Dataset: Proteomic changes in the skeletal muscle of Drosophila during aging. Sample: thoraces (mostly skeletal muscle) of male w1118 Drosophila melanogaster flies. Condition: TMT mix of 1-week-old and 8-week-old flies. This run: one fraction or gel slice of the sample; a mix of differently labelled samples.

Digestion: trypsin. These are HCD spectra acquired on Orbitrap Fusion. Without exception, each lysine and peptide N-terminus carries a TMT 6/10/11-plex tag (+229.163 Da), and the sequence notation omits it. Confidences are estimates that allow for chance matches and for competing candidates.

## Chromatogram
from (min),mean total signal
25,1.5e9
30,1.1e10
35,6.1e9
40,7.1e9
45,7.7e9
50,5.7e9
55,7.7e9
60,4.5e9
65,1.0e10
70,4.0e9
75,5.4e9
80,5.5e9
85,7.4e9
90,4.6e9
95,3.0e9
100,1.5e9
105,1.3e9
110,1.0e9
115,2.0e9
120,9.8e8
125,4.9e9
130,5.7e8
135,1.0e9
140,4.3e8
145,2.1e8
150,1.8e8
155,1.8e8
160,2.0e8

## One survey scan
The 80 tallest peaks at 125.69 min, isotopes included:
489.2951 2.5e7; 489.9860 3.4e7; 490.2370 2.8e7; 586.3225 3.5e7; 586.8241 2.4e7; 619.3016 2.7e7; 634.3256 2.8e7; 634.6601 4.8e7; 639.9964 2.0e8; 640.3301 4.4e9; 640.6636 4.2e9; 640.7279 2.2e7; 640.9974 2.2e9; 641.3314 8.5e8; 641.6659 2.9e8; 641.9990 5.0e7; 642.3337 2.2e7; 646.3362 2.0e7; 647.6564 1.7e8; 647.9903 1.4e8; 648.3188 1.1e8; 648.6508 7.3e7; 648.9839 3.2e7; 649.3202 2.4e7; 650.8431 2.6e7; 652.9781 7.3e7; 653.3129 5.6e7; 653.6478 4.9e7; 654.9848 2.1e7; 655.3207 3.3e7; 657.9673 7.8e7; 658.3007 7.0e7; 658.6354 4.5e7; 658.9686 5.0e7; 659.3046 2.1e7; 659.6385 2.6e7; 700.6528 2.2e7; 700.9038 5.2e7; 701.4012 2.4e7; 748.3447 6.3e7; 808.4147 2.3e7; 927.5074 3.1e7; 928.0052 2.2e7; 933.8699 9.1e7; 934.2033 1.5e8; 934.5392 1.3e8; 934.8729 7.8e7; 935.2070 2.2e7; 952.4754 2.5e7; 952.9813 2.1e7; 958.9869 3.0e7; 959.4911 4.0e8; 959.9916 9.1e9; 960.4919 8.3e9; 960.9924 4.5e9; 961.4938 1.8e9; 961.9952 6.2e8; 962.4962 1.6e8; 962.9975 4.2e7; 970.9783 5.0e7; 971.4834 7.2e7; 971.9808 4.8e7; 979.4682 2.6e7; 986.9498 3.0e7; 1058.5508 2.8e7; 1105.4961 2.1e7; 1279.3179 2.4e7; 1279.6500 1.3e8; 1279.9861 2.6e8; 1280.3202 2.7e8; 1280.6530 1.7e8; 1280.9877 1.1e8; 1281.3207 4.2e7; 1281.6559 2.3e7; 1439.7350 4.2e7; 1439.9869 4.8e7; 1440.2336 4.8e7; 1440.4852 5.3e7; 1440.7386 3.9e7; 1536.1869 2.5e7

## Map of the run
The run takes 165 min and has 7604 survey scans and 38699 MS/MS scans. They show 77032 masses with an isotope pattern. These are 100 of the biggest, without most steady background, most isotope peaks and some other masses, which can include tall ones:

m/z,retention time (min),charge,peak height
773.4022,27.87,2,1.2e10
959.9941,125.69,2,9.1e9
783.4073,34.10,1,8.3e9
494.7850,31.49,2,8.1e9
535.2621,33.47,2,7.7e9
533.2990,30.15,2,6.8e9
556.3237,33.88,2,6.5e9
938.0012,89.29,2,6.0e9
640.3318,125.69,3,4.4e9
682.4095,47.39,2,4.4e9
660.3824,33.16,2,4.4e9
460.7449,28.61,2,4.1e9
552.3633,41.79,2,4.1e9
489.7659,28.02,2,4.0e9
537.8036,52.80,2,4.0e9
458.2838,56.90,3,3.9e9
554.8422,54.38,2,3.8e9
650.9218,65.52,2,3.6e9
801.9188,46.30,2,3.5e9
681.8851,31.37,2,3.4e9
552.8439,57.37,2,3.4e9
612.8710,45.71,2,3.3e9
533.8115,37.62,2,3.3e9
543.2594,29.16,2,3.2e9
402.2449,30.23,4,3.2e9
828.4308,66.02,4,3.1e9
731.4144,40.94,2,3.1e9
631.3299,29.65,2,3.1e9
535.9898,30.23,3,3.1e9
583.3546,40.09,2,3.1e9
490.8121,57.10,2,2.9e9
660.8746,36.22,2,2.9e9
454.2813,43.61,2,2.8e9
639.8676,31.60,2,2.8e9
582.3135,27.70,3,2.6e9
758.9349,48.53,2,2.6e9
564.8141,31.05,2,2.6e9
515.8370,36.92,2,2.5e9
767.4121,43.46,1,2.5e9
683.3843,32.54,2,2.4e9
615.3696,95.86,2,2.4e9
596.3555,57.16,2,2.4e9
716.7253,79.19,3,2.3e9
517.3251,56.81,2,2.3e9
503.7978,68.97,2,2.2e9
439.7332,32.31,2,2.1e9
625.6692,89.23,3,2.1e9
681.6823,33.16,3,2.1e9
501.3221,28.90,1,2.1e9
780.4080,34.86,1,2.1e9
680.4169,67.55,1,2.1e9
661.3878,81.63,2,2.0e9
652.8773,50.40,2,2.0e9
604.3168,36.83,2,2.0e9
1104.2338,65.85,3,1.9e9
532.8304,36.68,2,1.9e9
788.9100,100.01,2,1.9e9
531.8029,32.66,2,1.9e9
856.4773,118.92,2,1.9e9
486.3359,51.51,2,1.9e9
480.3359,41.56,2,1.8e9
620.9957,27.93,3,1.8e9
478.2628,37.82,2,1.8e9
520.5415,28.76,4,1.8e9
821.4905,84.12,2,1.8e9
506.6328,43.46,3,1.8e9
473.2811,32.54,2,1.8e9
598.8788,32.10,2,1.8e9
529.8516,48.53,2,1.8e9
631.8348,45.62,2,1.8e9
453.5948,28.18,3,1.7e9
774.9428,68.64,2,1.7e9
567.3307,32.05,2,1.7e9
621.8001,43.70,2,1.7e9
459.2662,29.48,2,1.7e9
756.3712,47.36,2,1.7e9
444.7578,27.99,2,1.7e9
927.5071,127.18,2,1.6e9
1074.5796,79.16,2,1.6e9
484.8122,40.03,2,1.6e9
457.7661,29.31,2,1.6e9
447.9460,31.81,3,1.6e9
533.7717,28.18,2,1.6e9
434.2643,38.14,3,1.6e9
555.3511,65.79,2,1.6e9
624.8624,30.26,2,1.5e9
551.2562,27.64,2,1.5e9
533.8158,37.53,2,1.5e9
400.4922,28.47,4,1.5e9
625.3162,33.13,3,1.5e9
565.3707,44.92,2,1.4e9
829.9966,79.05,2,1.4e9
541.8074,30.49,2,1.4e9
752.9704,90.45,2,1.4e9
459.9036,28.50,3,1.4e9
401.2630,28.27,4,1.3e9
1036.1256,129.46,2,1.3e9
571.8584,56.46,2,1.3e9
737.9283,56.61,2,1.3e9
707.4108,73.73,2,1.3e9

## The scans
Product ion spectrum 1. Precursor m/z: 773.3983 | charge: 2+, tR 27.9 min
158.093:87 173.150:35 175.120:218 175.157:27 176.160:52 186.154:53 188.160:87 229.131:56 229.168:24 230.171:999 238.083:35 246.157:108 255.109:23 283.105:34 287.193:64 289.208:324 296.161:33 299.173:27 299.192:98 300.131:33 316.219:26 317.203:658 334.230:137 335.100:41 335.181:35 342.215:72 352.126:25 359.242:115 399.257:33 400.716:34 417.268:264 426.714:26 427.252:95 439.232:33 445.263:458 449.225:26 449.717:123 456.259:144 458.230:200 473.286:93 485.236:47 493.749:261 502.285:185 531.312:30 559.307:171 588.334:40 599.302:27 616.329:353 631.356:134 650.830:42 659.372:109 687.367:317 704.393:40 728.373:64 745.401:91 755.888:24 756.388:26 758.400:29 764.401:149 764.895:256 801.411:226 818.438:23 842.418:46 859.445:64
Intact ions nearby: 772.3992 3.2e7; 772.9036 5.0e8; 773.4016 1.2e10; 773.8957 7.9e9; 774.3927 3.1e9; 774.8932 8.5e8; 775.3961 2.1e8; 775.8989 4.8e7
Candidate: SQGGGANNASNLAR (almost certain)
Protein: Mitochondrial-processing peptidase subunit beta (UQCR-C1, Q9VFF0)
Peak identities:
158.093 87 y1-NH3
173.150 35 unassigned
175.120 218 y1
175.157 27 unassigned
176.160 52 unassigned
186.154 53 unassigned
188.160 87 unassigned
229.131 56 y2-NH3
229.168 24 unassigned
230.171 999 intact tag
238.083 35 unassigned
246.157 108 y2
255.109 23 unassigned
283.105 34 unassigned
287.193 64 unassigned
289.208 324 a1
296.161 33 unassigned
299.173 27 int NLA
299.192 98 unassigned
300.131 33 int ANN
316.219 26 unassigned
317.203 658 b1
334.230 137 unassigned
335.100 41 unassigned
335.181 35 unassigned
342.215 72 y3-NH3
352.126 25 unassigned
359.242 115 y3
399.257 33 unassigned
400.716 34 unassigned
417.268 264 a2
426.714 26 unassigned
427.252 95 b2-H2O
439.232 33 unassigned
445.263 458 b2
449.225 26 unassigned
449.717 123 unassigned
456.259 144 y4-NH3
458.230 200 unassigned
473.286 93 y4
485.236 47 unassigned
493.749 261 unassigned
502.285 185 b3
531.312 30 a4
559.307 171 b4
588.334 40 a5
599.302 27 b5-NH3
616.329 353 b5
631.356 134 y6
650.830 42 unassigned
659.372 109 a6
687.367 317 b6
704.393 40 unassigned
728.373 64 y7-NH3
745.401 91 y7
755.888 24 unassigned
756.388 26 unassigned
758.400 29 unassigned
764.401 149 precursor-H2O^2
764.895 256 precursor-NH3^2
801.411 226 b7
818.438 23 unassigned
842.418 46 y8-NH3
859.445 64 y8

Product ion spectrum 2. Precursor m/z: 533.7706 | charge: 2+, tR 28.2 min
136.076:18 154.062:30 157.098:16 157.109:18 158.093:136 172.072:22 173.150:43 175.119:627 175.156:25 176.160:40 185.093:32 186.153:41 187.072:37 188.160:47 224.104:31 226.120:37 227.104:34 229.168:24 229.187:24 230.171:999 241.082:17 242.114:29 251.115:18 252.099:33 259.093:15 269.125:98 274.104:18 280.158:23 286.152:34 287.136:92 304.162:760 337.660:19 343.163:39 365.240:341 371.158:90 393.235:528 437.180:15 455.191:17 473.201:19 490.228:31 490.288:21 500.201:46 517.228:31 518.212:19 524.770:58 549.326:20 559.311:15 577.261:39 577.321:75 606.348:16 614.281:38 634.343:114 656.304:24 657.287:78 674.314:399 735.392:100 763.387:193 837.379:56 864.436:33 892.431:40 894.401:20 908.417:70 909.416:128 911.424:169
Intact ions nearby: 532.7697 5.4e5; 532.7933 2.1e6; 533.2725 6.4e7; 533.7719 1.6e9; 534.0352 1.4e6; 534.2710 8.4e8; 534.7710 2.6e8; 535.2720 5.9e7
Candidate: YPSGEER (almost certain)
Protein: NADH dehydrogenase (ubiquinone) 23 kDa subunit (ND-23, Q9VF27)
Peak identities:
136.076 18 immonium Y
154.062 30 unassigned
157.098 16 int PS-CO
157.109 18 y1-H2O
158.093 136 y1-NH3
172.072 22 unassigned
173.150 43 unassigned
175.119 627 y1
175.156 25 unassigned
176.160 40 unassigned
185.093 32 int PS
186.153 41 unassigned
187.072 37 int GE
188.160 47 unassigned
224.104 31 int PSG-H2O
226.120 37 unassigned
227.104 34 unassigned
229.168 24 unassigned
229.187 24 unassigned
230.171 999 intact tag
241.082 17 int EE-H2O
242.114 29 int PSG
251.115 18 unassigned
252.099 33 unassigned
259.093 15 int EE
269.125 98 unassigned
274.104 18 int SGE
280.158 23 unassigned
286.152 34 y2-H2O
287.136 92 y2-NH3
304.162 760 y2
337.660 19 y6^2
343.163 39 unassigned
365.240 341 a1
371.158 90 int PSGE
393.235 528 b1
437.180 15 unassigned
455.191 17 unassigned
473.201 19 y4-NH3
490.228 31 y4
490.288 21 b2
500.201 46 int PSGEE
517.228 31 unassigned
518.212 19 unassigned
524.770 58 precursor-H2O^2
549.326 20 a3
559.311 15 b3-H2O
577.261 39 y5
577.321 75 b3
606.348 16 a4
614.281 38 unassigned
634.343 114 b4
656.304 24 y6-H2O
657.287 78 y6-NH3
674.314 399 y6
735.392 100 a5
763.387 193 b5
837.379 56 unassigned
864.436 33 a6
892.431 40 b6
894.401 20 unassigned
908.417 70 unassigned
909.416 128 unassigned
911.424 169 unassigned

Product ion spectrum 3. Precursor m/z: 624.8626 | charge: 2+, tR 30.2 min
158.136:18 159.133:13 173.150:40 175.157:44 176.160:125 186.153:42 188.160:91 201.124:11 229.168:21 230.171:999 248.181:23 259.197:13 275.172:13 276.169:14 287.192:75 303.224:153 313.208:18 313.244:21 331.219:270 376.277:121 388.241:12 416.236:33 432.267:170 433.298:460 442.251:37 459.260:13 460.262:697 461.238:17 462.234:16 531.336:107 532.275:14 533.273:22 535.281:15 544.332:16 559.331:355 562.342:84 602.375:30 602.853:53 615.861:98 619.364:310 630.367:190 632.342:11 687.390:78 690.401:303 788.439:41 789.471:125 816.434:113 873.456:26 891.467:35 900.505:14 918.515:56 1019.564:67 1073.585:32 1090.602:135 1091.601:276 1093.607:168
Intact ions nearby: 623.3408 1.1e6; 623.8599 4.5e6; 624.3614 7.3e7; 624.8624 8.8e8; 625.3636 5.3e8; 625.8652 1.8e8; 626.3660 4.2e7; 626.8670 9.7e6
Candidate: TEVAGEGK (almost certain)
Protein: Probable enoyl-CoA hydratase, mitochondrial (Echs1, Q7JR58)
Peak identities:
158.136 18 unassigned
159.133 13 unassigned
173.150 40 unassigned
175.157 44 unassigned
176.160 125 unassigned
186.153 42 unassigned
188.160 91 unassigned
201.124 11 unassigned
229.168 21 unassigned
230.171 999 intact tag
248.181 23 unassigned
259.197 13 unassigned
275.172 13 unassigned
276.169 14 unassigned
287.192 75 unassigned
303.224 153 a1
313.208 18 unassigned
313.244 21 unassigned
331.219 270 b1
376.277 121 y1
388.241 12 unassigned
416.236 33 unassigned
432.267 170 a2
433.298 460 y2
442.251 37 b2-H2O
459.260 13 unassigned
460.262 697 b2
461.238 17 unassigned
462.234 16 unassigned
531.336 107 a3
532.275 14 unassigned
533.273 22 unassigned
535.281 15 unassigned
544.332 16 y3-H2O
559.331 355 b3
562.342 84 y3
602.375 30 a4
602.853 53 unassigned
615.861 98 precursor-H2O^2
619.364 310 y4
630.367 190 b4
632.342 11 unassigned
687.390 78 b5
690.401 303 y5
788.439 41 a6
789.471 125 y6
816.434 113 b6
873.456 26 b7
891.467 35 unassigned
900.505 14 y7-H2O
918.515 56 y7
1019.564 67 unassigned
1073.585 32 unassigned
1090.602 135 unassigned
1091.601 276 unassigned
1093.607 168 unassigned

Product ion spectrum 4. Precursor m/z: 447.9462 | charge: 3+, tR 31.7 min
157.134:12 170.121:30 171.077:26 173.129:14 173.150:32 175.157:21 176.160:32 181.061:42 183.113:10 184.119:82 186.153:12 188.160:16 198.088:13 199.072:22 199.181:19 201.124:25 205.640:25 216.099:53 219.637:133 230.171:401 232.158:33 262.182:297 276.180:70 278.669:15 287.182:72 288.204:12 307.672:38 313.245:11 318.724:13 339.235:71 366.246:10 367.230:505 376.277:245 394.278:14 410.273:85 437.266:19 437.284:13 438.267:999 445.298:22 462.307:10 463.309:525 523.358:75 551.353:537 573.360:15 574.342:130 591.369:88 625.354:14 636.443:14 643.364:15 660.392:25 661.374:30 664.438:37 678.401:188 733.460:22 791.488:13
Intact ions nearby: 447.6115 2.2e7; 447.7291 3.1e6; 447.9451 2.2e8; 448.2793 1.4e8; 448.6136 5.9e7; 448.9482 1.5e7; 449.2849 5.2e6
Candidate: HALISQSK (almost certain)
Protein: Succinate--CoA ligase [ADP/GDP-forming] subunit alpha, mitochondrial (Scsalpha1, Q94522)
Peak identities:
157.134 12 unassigned
170.121 30 unassigned
171.077 26 unassigned
173.129 14 int IS-CO
173.150 32 unassigned
175.157 21 unassigned
176.160 32 unassigned
181.061 42 unassigned
183.113 10 int IS-H2O
184.119 82 b1^2
186.153 12 unassigned
188.160 16 unassigned
198.088 13 int SQ-H2O
199.072 22 unassigned
199.181 19 unassigned
201.124 25 int IS
205.640 25 unassigned
216.099 53 int SQ
219.637 133 b2^2
230.171 401 intact tag
232.158 33 y2^2
262.182 297 unassigned
276.180 70 b3^2
278.669 15 unassigned
287.182 72 y3-H2O^2
288.204 12 unassigned
307.672 38 unassigned
313.245 11 unassigned
318.724 13 unassigned
339.235 71 a1
366.246 10 unassigned
367.230 505 b1
376.277 245 y1
394.278 14 unassigned
410.273 85 a2
437.266 19 unassigned
437.284 13 unassigned
438.267 999 b2
445.298 22 y2-H2O
462.307 10 unassigned
463.309 525 y2
523.358 75 a3
551.353 537 b3
573.360 15 y3-H2O
574.342 130 y3-NH3
591.369 88 y3
625.354 14 unassigned
636.443 14 a4
643.364 15 unassigned
660.392 25 y4-H2O
661.374 30 y4-NH3
664.438 37 b4
678.401 188 y4
733.460 22 b5-H2O
791.488 13 y5

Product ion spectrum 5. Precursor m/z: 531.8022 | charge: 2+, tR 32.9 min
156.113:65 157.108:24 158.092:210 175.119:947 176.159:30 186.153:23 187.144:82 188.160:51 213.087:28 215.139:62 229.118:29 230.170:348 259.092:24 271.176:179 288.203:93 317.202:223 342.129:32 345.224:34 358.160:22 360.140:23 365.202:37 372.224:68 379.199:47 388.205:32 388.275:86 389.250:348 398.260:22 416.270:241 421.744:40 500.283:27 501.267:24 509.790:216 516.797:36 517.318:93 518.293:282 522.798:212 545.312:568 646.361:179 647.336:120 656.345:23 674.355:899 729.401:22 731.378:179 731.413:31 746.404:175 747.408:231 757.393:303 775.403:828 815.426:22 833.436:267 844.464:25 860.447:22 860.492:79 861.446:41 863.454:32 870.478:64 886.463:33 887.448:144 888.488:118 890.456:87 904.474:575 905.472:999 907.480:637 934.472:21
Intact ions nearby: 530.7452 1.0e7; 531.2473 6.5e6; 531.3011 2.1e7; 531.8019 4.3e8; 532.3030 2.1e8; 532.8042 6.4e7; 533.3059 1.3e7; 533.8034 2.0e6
Candidate: SVEETLR (almost certain)
Protein: Peroxiredoxin 2 (Prx2, Q9V3P0)
Peak identities:
156.113 65 unassigned
157.108 24 y1-H2O
158.092 210 y1-NH3
175.119 947 y1
176.159 30 unassigned
186.153 23 unassigned
187.144 82 int TL-CO
188.160 51 unassigned
213.087 28 unassigned
215.139 62 int TL
229.118 29 int VE
230.170 348 intact tag
259.092 24 int EE
271.176 179 y2-NH3
288.203 93 y2
317.202 223 b1
342.129 32 int EET-H2O
345.224 34 unassigned
358.160 22 int VEE
360.140 23 int EET
365.202 37 unassigned
372.224 68 y3-NH3
379.199 47 unassigned
388.205 32 unassigned
388.275 86 a2
389.250 348 y3
398.260 22 b2-H2O
416.270 241 b2
421.744 40 unassigned
500.283 27 y4-H2O
501.267 24 y4-NH3
509.790 216 unassigned
516.797 36 unassigned
517.318 93 a3
518.293 282 y4
522.798 212 precursor-H2O^2
545.312 568 b3
646.361 179 a4
647.336 120 y5
656.345 23 b4-H2O
674.355 899 b4
729.401 22 unassigned
731.378 179 unassigned
731.413 31 unassigned
746.404 175 y6
747.408 231 a5
757.393 303 b5-H2O
775.403 828 b5
815.426 22 unassigned
833.436 267 unassigned
844.464 25 unassigned
860.447 22 unassigned
860.492 79 a6
861.446 41 unassigned
863.454 32 unassigned
870.478 64 b6-H2O
886.463 33 unassigned
887.448 144 unassigned
888.488 118 b6
890.456 87 unassigned
904.474 575 unassigned
905.472 999 unassigned
907.480 637 unassigned
934.472 21 unassigned

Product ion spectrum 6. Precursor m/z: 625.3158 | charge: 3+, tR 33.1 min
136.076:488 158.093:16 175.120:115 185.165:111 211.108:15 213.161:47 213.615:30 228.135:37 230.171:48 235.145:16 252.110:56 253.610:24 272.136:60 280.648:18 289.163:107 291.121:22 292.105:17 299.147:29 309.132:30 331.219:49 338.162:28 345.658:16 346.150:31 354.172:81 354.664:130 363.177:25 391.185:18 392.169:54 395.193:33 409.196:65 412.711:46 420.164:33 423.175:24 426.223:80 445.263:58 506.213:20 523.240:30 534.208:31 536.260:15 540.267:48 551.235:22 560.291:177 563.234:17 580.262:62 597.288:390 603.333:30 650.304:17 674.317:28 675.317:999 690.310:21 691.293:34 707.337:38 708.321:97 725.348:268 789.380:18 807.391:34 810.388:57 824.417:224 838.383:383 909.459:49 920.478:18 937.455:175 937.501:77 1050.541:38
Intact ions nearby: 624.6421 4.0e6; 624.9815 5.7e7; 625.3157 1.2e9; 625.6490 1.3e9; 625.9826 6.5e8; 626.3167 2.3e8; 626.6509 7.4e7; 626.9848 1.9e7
Candidate: TNDDYVIVQGNHNR (almost certain)
Protein: IP01061p (BEST:GH12586, Q9VSX2)
Peak identities:
136.076 488 immonium Y
158.093 16 y1-NH3
175.120 115 y1
185.165 111 int VI-CO
211.108 15 unassigned
213.161 47 int VI
213.615 30 y3^2
228.135 37 int VQ
230.171 48 intact tag
235.145 16 unassigned
252.110 56 int NH
253.610 24 unassigned
272.136 60 y2-NH3
280.648 18 unassigned
289.163 107 y2
291.121 22 unassigned
292.105 17 unassigned
299.147 29 y5^2
309.132 30 int GNH
331.219 49 b1
338.162 28 unassigned
345.658 16 unassigned
346.150 31 unassigned
354.172 81 unassigned
354.664 130 y6-NH3^2
363.177 25 y6^2
391.185 18 unassigned
392.169 54 unassigned
395.193 33 unassigned
409.196 65 y3-NH3
412.711 46 y7^2
420.164 33 unassigned
423.175 24 int GNHN
426.223 80 y3
445.263 58 b2
506.213 20 unassigned
523.240 30 y4-NH3
534.208 31 unassigned
536.260 15 unassigned
540.267 48 y4
551.235 22 unassigned
560.291 177 b3
563.234 17 unassigned
580.262 62 y5-NH3
597.288 390 y5
603.333 30 unassigned
650.304 17 unassigned
674.317 28 unassigned
675.317 999 b4
690.310 21 unassigned
691.293 34 unassigned
707.337 38 unassigned
708.321 97 y6-NH3
725.348 268 y6
789.380 18 unassigned
807.391 34 y7-NH3
810.388 57 a5
824.417 224 y7
838.383 383 b5
909.459 49 a6
920.478 18 y8-NH3
937.455 175 b6
937.501 77 y8
1050.541 38 b7

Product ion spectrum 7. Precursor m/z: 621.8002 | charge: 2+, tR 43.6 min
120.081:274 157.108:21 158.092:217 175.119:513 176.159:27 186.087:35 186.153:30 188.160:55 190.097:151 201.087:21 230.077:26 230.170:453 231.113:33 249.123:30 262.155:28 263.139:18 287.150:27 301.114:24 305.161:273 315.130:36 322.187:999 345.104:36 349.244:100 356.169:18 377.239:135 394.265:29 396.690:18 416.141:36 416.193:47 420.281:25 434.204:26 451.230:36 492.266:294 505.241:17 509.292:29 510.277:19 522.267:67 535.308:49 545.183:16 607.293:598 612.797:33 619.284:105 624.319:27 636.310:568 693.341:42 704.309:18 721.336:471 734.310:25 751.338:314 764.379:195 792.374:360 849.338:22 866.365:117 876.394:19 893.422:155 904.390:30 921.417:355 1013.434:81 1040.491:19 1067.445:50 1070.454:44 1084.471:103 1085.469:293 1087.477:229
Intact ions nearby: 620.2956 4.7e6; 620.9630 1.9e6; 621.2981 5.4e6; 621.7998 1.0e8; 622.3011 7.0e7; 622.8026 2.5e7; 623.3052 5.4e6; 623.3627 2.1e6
Candidate: FDDNAEFR (almost certain)
Protein: Succinate--CoA ligase [ADP-forming] subunit beta, mitochondrial (ScsbetaA, Q95U38)
Peak identities:
120.081 274 immonium F
157.108 21 y1-H2O
158.092 217 y1-NH3
175.119 513 y1
176.159 27 unassigned
186.087 35 int NA
186.153 30 unassigned
188.160 55 unassigned
190.097 151 unassigned
201.087 21 int AE
230.077 26 int DN
230.170 453 intact tag
231.113 33 unassigned
249.123 30 unassigned
262.155 28 unassigned
263.139 18 unassigned
287.150 27 unassigned
301.114 24 int DNA
305.161 273 y2-NH3
315.130 36 int NAE
322.187 999 y2
345.104 36 int DDN
349.244 100 a1
356.169 18 unassigned
377.239 135 b1
394.265 29 unassigned
396.690 18 unassigned
416.141 36 int DDNA
416.193 47 unassigned
420.281 25 unassigned
434.204 26 y3-NH3
451.230 36 y3
492.266 294 b2
505.241 17 y4-NH3
509.292 29 unassigned
510.277 19 unassigned
522.267 67 y4
535.308 49 unassigned
545.183 16 unassigned
607.293 598 b3
612.797 33 precursor-H2O^2
619.284 105 y5-NH3
624.319 27 unassigned
636.310 568 y5
693.341 42 a4
704.309 18 b4-NH3
721.336 471 b4
734.310 25 y6-NH3
751.338 314 y6
764.379 195 a5
792.374 360 b5
849.338 22 y7-NH3
866.365 117 y7
876.394 19 unassigned
893.422 155 a6
904.390 30 b6-NH3
921.417 355 b6
1013.434 81 unassigned
1040.491 19 unassigned
1067.445 50 unassigned
1070.454 44 unassigned
1084.471 103 unassigned
1085.469 293 unassigned
1087.477 229 unassigned

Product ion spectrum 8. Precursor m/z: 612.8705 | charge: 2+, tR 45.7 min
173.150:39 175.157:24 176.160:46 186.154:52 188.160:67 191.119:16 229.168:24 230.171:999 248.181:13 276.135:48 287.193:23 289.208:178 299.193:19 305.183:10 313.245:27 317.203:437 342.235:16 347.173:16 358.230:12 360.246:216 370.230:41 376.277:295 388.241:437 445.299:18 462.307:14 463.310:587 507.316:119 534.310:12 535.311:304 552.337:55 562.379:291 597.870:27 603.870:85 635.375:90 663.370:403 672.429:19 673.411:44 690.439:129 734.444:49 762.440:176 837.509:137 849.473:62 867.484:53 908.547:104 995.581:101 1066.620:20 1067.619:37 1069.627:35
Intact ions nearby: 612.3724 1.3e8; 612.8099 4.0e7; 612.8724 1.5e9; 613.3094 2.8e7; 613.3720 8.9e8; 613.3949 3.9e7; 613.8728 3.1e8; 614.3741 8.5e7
Candidate: SAFQVSK (almost certain)
Protein: Pyruvate kinase (Pyk, O62619)
Peak identities:
173.150 39 unassigned
175.157 24 unassigned
176.160 46 unassigned
186.154 52 unassigned
188.160 67 unassigned
191.119 16 unassigned
229.168 24 unassigned
230.171 999 intact tag
248.181 13 unassigned
276.135 48 int FQ
287.193 23 unassigned
289.208 178 a1
299.193 19 unassigned
305.183 10 unassigned
313.245 27 unassigned
317.203 437 b1
342.235 16 unassigned
347.173 16 int AFQ
358.230 12 unassigned
360.246 216 a2
370.230 41 b2-H2O
376.277 295 y1
388.241 437 b2
445.299 18 y2-H2O
462.307 14 unassigned
463.310 587 y2
507.316 119 a3
534.310 12 unassigned
535.311 304 b3
552.337 55 unassigned
562.379 291 y3
597.870 27 unassigned
603.870 85 precursor-H2O^2
635.375 90 a4
663.370 403 b4
672.429 19 y4-H2O
673.411 44 y4-NH3
690.439 129 y4
734.444 49 a5
762.440 176 b5
837.509 137 y5
849.473 62 b6
867.484 53 unassigned
908.547 104 y6
995.581 101 unassigned
1066.620 20 unassigned
1067.619 37 unassigned
1069.627 35 unassigned

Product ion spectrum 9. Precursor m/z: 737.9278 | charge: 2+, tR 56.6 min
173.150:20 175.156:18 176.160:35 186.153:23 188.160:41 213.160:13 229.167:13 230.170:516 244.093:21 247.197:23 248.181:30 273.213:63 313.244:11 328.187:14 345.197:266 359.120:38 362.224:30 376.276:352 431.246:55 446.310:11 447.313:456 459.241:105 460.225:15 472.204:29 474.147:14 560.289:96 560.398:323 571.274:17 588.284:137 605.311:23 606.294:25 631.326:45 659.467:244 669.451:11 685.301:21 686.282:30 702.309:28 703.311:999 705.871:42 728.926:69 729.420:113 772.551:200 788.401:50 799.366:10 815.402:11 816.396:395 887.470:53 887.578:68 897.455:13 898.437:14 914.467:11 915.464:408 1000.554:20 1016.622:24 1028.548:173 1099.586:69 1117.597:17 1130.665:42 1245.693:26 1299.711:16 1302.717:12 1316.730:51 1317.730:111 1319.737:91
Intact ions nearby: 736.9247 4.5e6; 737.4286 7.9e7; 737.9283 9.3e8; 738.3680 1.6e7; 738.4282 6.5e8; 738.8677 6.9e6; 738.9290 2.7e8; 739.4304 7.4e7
Candidate: DNEDIVIAK (almost certain)
Protein: Protein disulfide-isomerase (Pdi, P54399)
Peak identities:
173.150 20 unassigned
175.156 18 unassigned
176.160 35 unassigned
186.153 23 unassigned
188.160 41 unassigned
213.160 13 int IV
229.167 13 unassigned
230.170 516 intact tag
244.093 21 int NE
247.197 23 unassigned
248.181 30 unassigned
273.213 63 unassigned
313.244 11 unassigned
328.187 14 int DIV
345.197 266 b1
359.120 38 int NED
362.224 30 unassigned
376.276 352 y1
431.246 55 a2
446.310 11 unassigned
447.313 456 y2
459.241 105 b2
460.225 15 unassigned
472.204 29 int NEDI
474.147 14 unassigned
560.289 96 a3
560.398 323 y3
571.274 17 unassigned
588.284 137 b3
605.311 23 unassigned
606.294 25 unassigned
631.326 45 unassigned
659.467 244 y4
669.451 11 unassigned
685.301 21 b4-H2O
686.282 30 b4-NH3
702.309 28 unassigned
703.311 999 b4
705.871 42 unassigned
728.926 69 precursor-H2O^2
729.420 113 precursor-NH3^2
772.551 200 y5
788.401 50 a5
799.366 10 b5-NH3
815.402 11 unassigned
816.396 395 b5
887.470 53 a6
887.578 68 y6
897.455 13 b6-H2O
898.437 14 b6-NH3
914.467 11 unassigned
915.464 408 b6
1000.554 20 a7
1016.622 24 y7
1028.548 173 b7
1099.586 69 b8
1117.597 17 unassigned
1130.665 42 y8
1245.693 26 unassigned
1299.711 16 unassigned
1302.717 12 unassigned
1316.730 51 unassigned
1317.730 111 unassigned
1319.737 91 unassigned

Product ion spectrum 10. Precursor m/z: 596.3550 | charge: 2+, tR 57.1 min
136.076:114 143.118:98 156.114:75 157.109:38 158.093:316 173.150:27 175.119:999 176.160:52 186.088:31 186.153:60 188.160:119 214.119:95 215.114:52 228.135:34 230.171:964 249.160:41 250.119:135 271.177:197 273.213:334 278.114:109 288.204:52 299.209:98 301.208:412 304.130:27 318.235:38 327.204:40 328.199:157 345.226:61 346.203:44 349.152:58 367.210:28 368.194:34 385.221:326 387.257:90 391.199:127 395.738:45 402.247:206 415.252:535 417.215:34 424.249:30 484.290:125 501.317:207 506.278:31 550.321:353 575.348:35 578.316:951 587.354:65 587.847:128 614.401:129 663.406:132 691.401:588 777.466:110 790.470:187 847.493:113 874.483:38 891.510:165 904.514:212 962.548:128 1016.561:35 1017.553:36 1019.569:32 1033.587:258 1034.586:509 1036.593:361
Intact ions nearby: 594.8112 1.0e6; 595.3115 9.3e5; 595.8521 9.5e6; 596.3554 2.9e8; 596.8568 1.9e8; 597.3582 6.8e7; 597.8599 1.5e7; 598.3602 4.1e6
Candidate: ANYIVGGLR (almost certain)
Protein: aldehyde dehydrogenase (NAD(+)) (Q4QPQ0)
Peak identities:
136.076 114 immonium Y
143.118 98 unassigned
156.114 75 unassigned
157.109 38 y1-H2O
158.093 316 y1-NH3
173.150 27 unassigned
175.119 999 y1
176.160 52 unassigned
186.088 31 unassigned
186.153 60 unassigned
188.160 119 unassigned
214.119 95 int VGG
215.114 52 unassigned
228.135 34 int GGL
230.171 964 intact tag
249.160 41 unassigned
250.119 135 int NY-CO
271.177 197 y2-NH3
273.213 334 a1
278.114 109 int NY
288.204 52 y2
299.209 98 unassigned
301.208 412 b1
304.130 27 unassigned
318.235 38 unassigned
327.204 40 int IVGG
328.199 157 y3-NH3
345.226 61 y3
346.203 44 unassigned
349.152 58 unassigned
367.210 28 unassigned
368.194 34 unassigned
385.221 326 y4-NH3
387.257 90 a2
391.199 127 int NYI
395.738 45 unassigned
402.247 206 y4
415.252 535 b2
417.215 34 unassigned
424.249 30 unassigned
484.290 125 y5-NH3
501.317 207 y5
506.278 31 unassigned
550.321 353 a3
575.348 35 unassigned
578.316 951 b3
587.354 65 precursor-H2O^2
587.847 128 precursor-NH3^2
614.401 129 y6
663.406 132 a4
691.401 588 b4
777.466 110 y7
790.470 187 b5
847.493 113 b6
874.483 38 y8-NH3
891.510 165 y8
904.514 212 b7
962.548 128 unassigned
1016.561 35 unassigned
1017.553 36 unassigned
1019.569 32 unassigned
1033.587 258 unassigned
1034.586 509 unassigned
1036.593 361 unassigned

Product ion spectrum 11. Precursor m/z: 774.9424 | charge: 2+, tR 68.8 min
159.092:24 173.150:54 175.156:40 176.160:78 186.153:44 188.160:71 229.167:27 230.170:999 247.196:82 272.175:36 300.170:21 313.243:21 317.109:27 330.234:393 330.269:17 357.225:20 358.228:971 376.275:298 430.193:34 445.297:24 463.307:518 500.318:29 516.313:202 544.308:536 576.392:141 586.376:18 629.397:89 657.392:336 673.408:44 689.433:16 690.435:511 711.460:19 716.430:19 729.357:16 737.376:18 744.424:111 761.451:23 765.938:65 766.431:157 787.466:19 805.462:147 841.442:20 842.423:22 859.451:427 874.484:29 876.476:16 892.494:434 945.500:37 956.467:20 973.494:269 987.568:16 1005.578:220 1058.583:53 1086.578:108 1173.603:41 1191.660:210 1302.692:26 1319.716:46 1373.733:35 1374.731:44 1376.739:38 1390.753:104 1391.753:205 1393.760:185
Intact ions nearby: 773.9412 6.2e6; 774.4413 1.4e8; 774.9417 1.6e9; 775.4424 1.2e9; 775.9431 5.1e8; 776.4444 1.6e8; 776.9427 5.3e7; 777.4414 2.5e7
Candidate: QWLSDNISK (almost certain)
Protein: Triosephosphate isomerase (Tpi, P29613)
Peak identities:
159.092 24 immonium W
173.150 54 unassigned
175.156 40 unassigned
176.160 78 unassigned
186.153 44 unassigned
188.160 71 unassigned
229.167 27 unassigned
230.170 999 intact tag
247.196 82 unassigned
272.175 36 int WL-CO
300.170 21 int WL
313.243 21 unassigned
317.109 27 int SDN
330.234 393 a1
330.269 17 unassigned
357.225 20 unassigned
358.228 971 b1
376.275 298 y1
430.193 34 int LSDN
445.297 24 y2-H2O
463.307 518 y2
500.318 29 unassigned
516.313 202 a2
544.308 536 b2
576.392 141 y3
586.376 18 unassigned
629.397 89 a3
657.392 336 b3
673.408 44 y4-NH3
689.433 16 unassigned
690.435 511 y4
711.460 19 unassigned
716.430 19 a4
729.357 16 unassigned
737.376 18 unassigned
744.424 111 b4
761.451 23 unassigned
765.938 65 precursor-H2O^2
766.431 157 precursor-NH3^2
787.466 19 unassigned
805.462 147 y5
841.442 20 b5-H2O
842.423 22 b5-NH3
859.451 427 b5
874.484 29 y6-H2O
876.476 16 unassigned
892.494 434 y6
945.500 37 a6
956.467 20 b6-NH3
973.494 269 b6
987.568 16 y7-H2O
1005.578 220 y7
1058.583 53 a7
1086.578 108 b7
1173.603 41 b8
1191.660 210 y8
1302.692 26 unassigned
1319.716 46 unassigned
1373.733 35 unassigned
1374.731 44 unassigned
1376.739 38 unassigned
1390.753 104 unassigned
1391.753 205 unassigned
1393.760 185 unassigned

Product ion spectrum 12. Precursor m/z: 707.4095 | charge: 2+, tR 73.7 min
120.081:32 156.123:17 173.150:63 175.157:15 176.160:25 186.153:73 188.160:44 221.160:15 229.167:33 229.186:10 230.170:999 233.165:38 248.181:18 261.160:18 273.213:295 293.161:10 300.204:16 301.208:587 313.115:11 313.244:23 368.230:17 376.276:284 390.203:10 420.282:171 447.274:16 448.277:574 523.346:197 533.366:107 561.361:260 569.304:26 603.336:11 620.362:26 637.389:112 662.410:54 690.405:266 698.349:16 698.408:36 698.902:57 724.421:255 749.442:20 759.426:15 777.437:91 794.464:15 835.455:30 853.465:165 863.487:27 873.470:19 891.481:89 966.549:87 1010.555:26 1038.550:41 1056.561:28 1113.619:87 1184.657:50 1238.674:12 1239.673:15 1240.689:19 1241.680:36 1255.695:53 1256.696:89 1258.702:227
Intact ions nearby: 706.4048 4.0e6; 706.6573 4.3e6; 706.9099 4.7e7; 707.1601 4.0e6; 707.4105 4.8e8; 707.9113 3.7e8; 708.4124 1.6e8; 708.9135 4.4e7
Candidate: AFIESNFK (almost certain)
Protein: GH15296p (Scp1, Q8MSI2)
Peak identities:
120.081 32 immonium F
156.123 17 unassigned
173.150 63 unassigned
175.157 15 unassigned
176.160 25 unassigned
186.153 73 unassigned
188.160 44 unassigned
221.160 15 unassigned
229.167 33 unassigned
229.186 10 unassigned
230.170 999 intact tag
233.165 38 int FI-CO
248.181 18 unassigned
261.160 18 int FI
273.213 295 a1
293.161 10 unassigned
300.204 16 unassigned
301.208 587 b1
313.115 11 unassigned
313.244 23 unassigned
368.230 17 unassigned
376.276 284 y1
390.203 10 int FIE
420.282 171 a2
447.274 16 unassigned
448.277 574 b2
523.346 197 y2
533.366 107 a3
561.361 260 b3
569.304 26 unassigned
603.336 11 unassigned
620.362 26 y3-NH3
637.389 112 y3
662.410 54 a4
690.405 266 b4
698.349 16 unassigned
698.408 36 precursor-H2O^2
698.902 57 precursor-NH3^2
724.421 255 y4
749.442 20 a5
759.426 15 b5-H2O
777.437 91 b5
794.464 15 unassigned
835.455 30 y5-H2O
853.465 165 y5
863.487 27 a6
873.470 19 b6-H2O
891.481 89 b6
966.549 87 y6
1010.555 26 a7
1038.550 41 b7
1056.561 28 unassigned
1113.619 87 y7
1184.657 50 unassigned
1238.674 12 unassigned
1239.673 15 unassigned
1240.689 19 unassigned
1241.680 36 unassigned
1255.695 53 unassigned
1256.696 89 unassigned
1258.702 227 unassigned

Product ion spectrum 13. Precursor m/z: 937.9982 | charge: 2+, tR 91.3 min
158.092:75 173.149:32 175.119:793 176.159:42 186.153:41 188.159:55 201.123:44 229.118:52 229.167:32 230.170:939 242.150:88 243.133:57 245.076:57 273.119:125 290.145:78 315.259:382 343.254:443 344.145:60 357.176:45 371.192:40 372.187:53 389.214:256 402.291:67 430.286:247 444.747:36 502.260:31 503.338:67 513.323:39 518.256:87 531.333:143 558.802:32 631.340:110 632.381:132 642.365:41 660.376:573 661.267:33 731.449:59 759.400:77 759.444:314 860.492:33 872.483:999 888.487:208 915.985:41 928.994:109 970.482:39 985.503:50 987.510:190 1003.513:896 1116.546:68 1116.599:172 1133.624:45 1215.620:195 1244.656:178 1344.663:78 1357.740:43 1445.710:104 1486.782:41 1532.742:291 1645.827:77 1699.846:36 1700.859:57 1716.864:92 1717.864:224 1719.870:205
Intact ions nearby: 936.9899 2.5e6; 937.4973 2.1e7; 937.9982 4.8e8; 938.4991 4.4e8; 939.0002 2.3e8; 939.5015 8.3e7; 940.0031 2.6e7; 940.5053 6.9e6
Candidate: LSTEVEDLQLEVDR (almost certain)
Protein: Myosin heavy chain, muscle (Mhc, P05661)
Peak identities:
158.092 75 y1-NH3
173.149 32 unassigned
175.119 793 y1
176.159 42 unassigned
186.153 41 unassigned
188.159 55 unassigned
201.123 44 int EV-CO
229.118 52 int EV
229.167 32 unassigned
230.170 939 intact tag
242.150 88 int LQ
243.133 57 int LE
245.076 57 int ED
273.119 125 y2-NH3
290.145 78 y2
315.259 382 a1
343.254 443 b1
344.145 60 int VED
357.176 45 int DLQ
371.192 40 int QLE
372.187 53 y3-NH3
389.214 256 y3
402.291 67 a2
430.286 247 b2
444.747 36 unassigned
502.260 31 unassigned
503.338 67 a3
513.323 39 b3-H2O
518.256 87 y4
531.333 143 b3
558.802 32 unassigned
631.340 110 y5
632.381 132 a4
642.365 41 b4-H2O
660.376 573 b4
661.267 33 unassigned
731.449 59 a5
759.400 77 y6
759.444 314 b5
860.492 33 a6
872.483 999 y7
888.487 208 b6
915.985 41 unassigned
928.994 109 precursor-H2O^2
970.482 39 y8-NH3
985.503 50 b7-H2O
987.510 190 y8
1003.513 896 b7
1116.546 68 y9
1116.599 172 b8
1133.624 45 unassigned
1215.620 195 y10
1244.656 178 b9
1344.663 78 y11
1357.740 43 b10
1445.710 104 y12
1486.782 41 b11
1532.742 291 y13
1645.827 77 unassigned
1699.846 36 unassigned
1700.859 57 unassigned
1716.864 92 unassigned
1717.864 224 unassigned
1719.870 205 unassigned

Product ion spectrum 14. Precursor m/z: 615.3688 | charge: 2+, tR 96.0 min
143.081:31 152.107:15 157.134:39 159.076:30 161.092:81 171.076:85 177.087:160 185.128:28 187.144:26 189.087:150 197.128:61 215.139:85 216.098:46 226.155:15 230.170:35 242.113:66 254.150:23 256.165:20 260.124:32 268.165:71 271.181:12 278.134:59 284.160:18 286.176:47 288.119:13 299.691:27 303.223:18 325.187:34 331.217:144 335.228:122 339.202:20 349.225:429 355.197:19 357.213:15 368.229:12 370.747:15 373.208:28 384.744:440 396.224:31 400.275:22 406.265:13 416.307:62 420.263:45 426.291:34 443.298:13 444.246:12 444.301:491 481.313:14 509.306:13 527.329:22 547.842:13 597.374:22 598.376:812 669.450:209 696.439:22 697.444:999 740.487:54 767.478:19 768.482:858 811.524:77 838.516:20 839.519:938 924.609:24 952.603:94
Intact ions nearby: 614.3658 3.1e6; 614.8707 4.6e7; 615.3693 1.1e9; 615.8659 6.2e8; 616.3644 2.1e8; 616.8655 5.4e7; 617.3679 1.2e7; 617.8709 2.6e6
Candidate: TLPGVAALTSA (almost certain)
Protein: Phosphoglycerate kinase (Pgk, Q01604)
Peak identities:
143.081 31 int AA
152.107 15 unassigned
157.134 39 int AL-CO
159.076 30 y2-H2O
161.092 81 int TS-CO
171.076 85 int TS-H2O
177.087 160 y2
185.128 28 int AL
187.144 26 int LT-CO
189.087 150 int TS
197.128 61 int LT-H2O
215.139 85 int LT
216.098 46 unassigned
226.155 15 unassigned
230.170 35 intact tag
242.113 66 unassigned
254.150 23 int PGV
256.165 20 int AAL
260.124 32 y3-H2O
268.165 71 int LPG
271.181 12 unassigned
278.134 59 y3
284.160 18 unassigned
286.176 47 int ALT
288.119 13 unassigned
299.691 27 unassigned
303.223 18 a1
325.187 34 int PGVA
331.217 144 b1
335.228 122 unassigned
339.202 20 unassigned
349.225 429 unassigned
355.197 19 unassigned
357.213 15 int AALT
368.229 12 unassigned
370.747 15 unassigned
373.208 28 y4-H2O
384.744 440 unassigned
396.224 31 int PGVAA
400.275 22 unassigned
406.265 13 unassigned
416.307 62 a2
420.263 45 unassigned
426.291 34 b2-H2O
443.298 13 unassigned
444.246 12 y5-H2O
444.301 491 b2
481.313 14 unassigned
509.306 13 int PGVAAL
527.329 22 unassigned
547.842 13 unassigned
597.374 22 unassigned
598.376 812 b4
669.450 209 a5
696.439 22 unassigned
697.444 999 b5
740.487 54 a6
767.478 19 unassigned
768.482 858 b6
811.524 77 a7
838.516 20 unassigned
839.519 938 b7
924.609 24 a8
952.603 94 b8

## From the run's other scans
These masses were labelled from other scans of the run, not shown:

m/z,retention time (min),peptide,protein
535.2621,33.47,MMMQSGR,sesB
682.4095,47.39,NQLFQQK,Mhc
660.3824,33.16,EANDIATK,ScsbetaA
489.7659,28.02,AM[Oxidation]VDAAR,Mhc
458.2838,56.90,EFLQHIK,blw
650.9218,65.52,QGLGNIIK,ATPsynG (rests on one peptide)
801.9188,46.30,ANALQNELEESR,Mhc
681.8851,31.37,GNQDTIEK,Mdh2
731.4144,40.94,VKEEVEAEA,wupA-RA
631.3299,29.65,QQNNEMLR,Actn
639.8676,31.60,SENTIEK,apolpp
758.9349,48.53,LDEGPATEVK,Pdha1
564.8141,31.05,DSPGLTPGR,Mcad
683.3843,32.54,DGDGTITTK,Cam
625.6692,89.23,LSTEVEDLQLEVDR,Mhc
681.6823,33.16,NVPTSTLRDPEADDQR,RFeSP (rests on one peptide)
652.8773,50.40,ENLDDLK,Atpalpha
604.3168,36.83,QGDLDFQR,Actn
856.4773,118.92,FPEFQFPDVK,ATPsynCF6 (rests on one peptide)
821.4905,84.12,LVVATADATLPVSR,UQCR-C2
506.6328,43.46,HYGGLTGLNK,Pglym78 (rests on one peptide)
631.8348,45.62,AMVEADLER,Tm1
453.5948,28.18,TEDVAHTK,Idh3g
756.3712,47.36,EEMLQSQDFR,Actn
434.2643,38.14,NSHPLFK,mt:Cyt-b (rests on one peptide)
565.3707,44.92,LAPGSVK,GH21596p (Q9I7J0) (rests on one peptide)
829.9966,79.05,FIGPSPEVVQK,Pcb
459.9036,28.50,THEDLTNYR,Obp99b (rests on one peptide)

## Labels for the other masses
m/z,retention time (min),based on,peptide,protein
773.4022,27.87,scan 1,SQGGGANNASNLAR,UQCR-C1
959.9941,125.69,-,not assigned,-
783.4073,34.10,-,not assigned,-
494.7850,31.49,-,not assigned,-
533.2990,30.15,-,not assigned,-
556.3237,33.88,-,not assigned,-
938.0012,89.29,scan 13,LSTEVEDLQLEVDR,Mhc
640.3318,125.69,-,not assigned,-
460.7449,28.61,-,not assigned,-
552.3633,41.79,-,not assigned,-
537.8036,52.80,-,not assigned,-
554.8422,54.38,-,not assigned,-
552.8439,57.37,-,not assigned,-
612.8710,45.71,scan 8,SAFQVSK,Pyk
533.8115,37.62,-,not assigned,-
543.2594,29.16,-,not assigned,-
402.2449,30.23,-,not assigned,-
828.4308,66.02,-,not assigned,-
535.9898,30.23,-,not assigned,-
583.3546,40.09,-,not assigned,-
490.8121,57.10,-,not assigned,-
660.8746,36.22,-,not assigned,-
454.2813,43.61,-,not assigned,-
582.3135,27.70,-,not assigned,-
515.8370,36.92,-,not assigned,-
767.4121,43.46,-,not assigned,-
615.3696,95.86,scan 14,TLPGVAALTSA,Pgk
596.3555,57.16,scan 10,ANYIVGGLR,aldehyde dehydrogenase (NAD(+)) (Q4QPQ0)
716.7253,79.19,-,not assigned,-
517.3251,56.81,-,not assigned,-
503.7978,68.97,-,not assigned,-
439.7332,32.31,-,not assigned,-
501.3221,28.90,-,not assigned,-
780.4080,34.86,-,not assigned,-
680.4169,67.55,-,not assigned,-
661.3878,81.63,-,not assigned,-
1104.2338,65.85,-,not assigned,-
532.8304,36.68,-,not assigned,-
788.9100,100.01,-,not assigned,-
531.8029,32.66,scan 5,SVEETLR,Prx2
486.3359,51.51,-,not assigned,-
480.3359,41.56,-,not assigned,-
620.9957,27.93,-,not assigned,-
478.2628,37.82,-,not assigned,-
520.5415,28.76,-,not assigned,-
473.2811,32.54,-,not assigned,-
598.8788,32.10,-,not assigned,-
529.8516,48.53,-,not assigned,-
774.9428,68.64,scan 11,QWLSDNISK,Tpi
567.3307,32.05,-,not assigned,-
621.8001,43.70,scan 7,FDDNAEFR,ScsbetaA
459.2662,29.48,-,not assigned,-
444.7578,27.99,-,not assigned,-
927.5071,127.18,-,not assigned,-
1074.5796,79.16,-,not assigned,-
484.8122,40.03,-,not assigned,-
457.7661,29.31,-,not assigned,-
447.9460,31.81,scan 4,HALISQSK,Scsalpha1
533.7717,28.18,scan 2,YPSGEER,ND-23
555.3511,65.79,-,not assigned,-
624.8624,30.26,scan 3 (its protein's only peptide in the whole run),TEVAGEGK,Echs1 (rests on one peptide)
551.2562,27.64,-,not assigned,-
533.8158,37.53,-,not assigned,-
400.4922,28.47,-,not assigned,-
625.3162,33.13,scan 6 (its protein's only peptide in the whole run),TNDDYVIVQGNHNR,IP01061p (Q9VSX2) (rests on one peptide)
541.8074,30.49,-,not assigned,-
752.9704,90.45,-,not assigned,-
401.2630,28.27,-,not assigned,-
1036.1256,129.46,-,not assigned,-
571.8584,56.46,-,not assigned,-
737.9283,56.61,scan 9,DNEDIVIAK,Pdi
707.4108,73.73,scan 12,AFIESNFK,Scp1

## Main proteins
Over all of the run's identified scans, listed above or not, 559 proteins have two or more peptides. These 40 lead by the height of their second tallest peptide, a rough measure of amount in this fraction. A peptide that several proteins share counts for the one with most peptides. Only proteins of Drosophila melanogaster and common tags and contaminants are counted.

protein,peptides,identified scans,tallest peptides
"Myosin heavy chain, muscle (Mhc, P05661)",47,298,6.0e9 4.4e9 4.0e9
"Alpha-actinin, sarcomeric (Actn, P18091)",9,52,3.1e9 2.0e9 1.7e9
"Succinate--CoA ligase [ADP-forming] subunit beta, mitochondrial (ScsbetaA, Q95U38)",7,19,4.4e9 1.7e9 1.4e8
"Tropomyosin-1, isoforms 33/34 (Tm1, P49455)",7,51,1.8e9 1.3e9 9.7e8
"Apolipophorins (apolpp, Q9V496)",20,37,2.8e9 1.2e9 4.5e8
"Protein Obscurin (Obsc, A8DYP0)",18,42,1.2e9 8.8e8 8.6e8
"Bent, isoform F (bt, D1YSG0)",24,44,9.1e8 8.2e8 6.6e8
"Succinate--CoA ligase [ADP/GDP-forming] subunit alpha, mitochondrial (Scsalpha1, Q94522)",3,14,1.6e9 8.2e8 3.9e6
"ADP,ATP carrier protein (sesB, Q26365)",6,46,7.7e9 7.5e8 2.6e7
"Cytochrome c oxidase subunit 4 (COX4, Q9VIQ8)",2,26,1.1e9 7.5e8
"Peroxiredoxin 2 (Prx2, Q9V3P0)",3,12,1.9e9 7.1e8 9.3e5
"Eukaryotic translation elongation factor 2 (eEF2, P13060)",2,10,7.6e8 6.5e8
"Tubulin beta-1 chain (betaTub56D, Q24560) (or a close relative)",5,15,3.9e9 6.1e8 3.6e7
"Probable citrate synthase, mitochondrial (Cs1, Q9W401)",6,14,6.2e8 5.8e8 3.7e7
"Proline dehydrogenase 1, mitochondrial (slgA, Q04499)",6,65,1.0e9 5.3e8 2.4e8
"Inorganic pyrophosphatase (Nurf-38, O77460)",5,13,5.7e8 5.3e8 7.9e7
"Short stop, isoform H (shot, A1Z9J3)",22,36,6.4e8 5.2e8 3.4e8
"2-oxoglutarate dehydrogenase, mitochondrial (Ogdh1, A8JNU6)",7,29,7.3e8 5.1e8 1.1e8
"Titin (sls, Q9I7U4)",31,119,5.9e8 4.7e8 3.3e8
"Sodium/potassium-transporting ATPase subunit alpha (Atpalpha, P13607)",3,27,2.0e9 4.0e8 2.9e8
"Glycogen phosphorylase (Glyp, Q9XTL9)",7,20,4.7e8 3.3e8 7.4e7
"Protein disulfide-isomerase (Pdi, P54399)",3,19,1.3e9 3.2e8 7.6e6
"Triosephosphate isomerase (Tpi, P29613)",4,11,1.7e9 3.0e8 1.4e7
"Paramyosin, long form (Prm, P35415)",10,15,5.0e8 2.9e8 1.0e7
"Malic enzyme (Men-b, E1JIZ4)",4,16,3.4e8 2.6e8 8.0e6
"MICOS complex subunit Mic60 (Mitofilin, P91928)",6,29,6.0e8 2.5e8 2.2e8
"Laminin subunit alpha (LanA, Q00174)",7,17,2.5e8 2.4e8 9.2e7
"1,4-alpha-glucan branching enzyme (AGBE-RA, U3NIM6)",3,9,5.4e8 2.3e8 1.2e8
"Aspartate aminotransferase (Got2-RA, H5V866)",3,10,8.0e8 2.2e8 2.2e6
"Isocitrate dehydrogenase (NAD(+)) 3 non-catalytic subunit gamma, isoform A (Idh3g, Q8MT18)",2,107,1.7e9 2.1e8
"Actin, indirect flight muscle (Act88F, P83967)",11,31,9.5e8 1.9e8 2.6e7
"Calcium-transporting ATPase sarcoplasmic/endoplasmic reticulum type (SERCA, P22700)",11,21,3.8e8 1.8e8 4.8e7
"Isoform B of V-type proton ATPase subunit H (VhaSFD, Q9V3J1-2)",3,7,2.2e8 1.7e8 3.9e6
"Very long-chain specific acyl-CoA dehydrogenase, mitochondrial (CG7461-RB, C9QPI7)",2,5,4.6e8 1.7e8
"Su(P) protein (mPges2, O77287)",2,4,1.9e8 1.5e8
"Tropomyosin-2 (Tm2, P09491)",7,21,6.3e8 1.4e8 1.3e8
"cAMP-dependent protein kinase type I regulatory subunit (Pka-R1, P16905)",2,8,2.0e8 1.4e8
"transketolase (Tkt, Q9VHN7)",3,7,5.1e8 1.4e8 7.4e6
"GH26015p (Dmel\CG8888, Q7K3N4)",3,7,2.9e8 1.4e8 1.7e6
"Lamin Dm0 (Lam, P08928)",3,6,4.7e8 1.4e8 1.1e7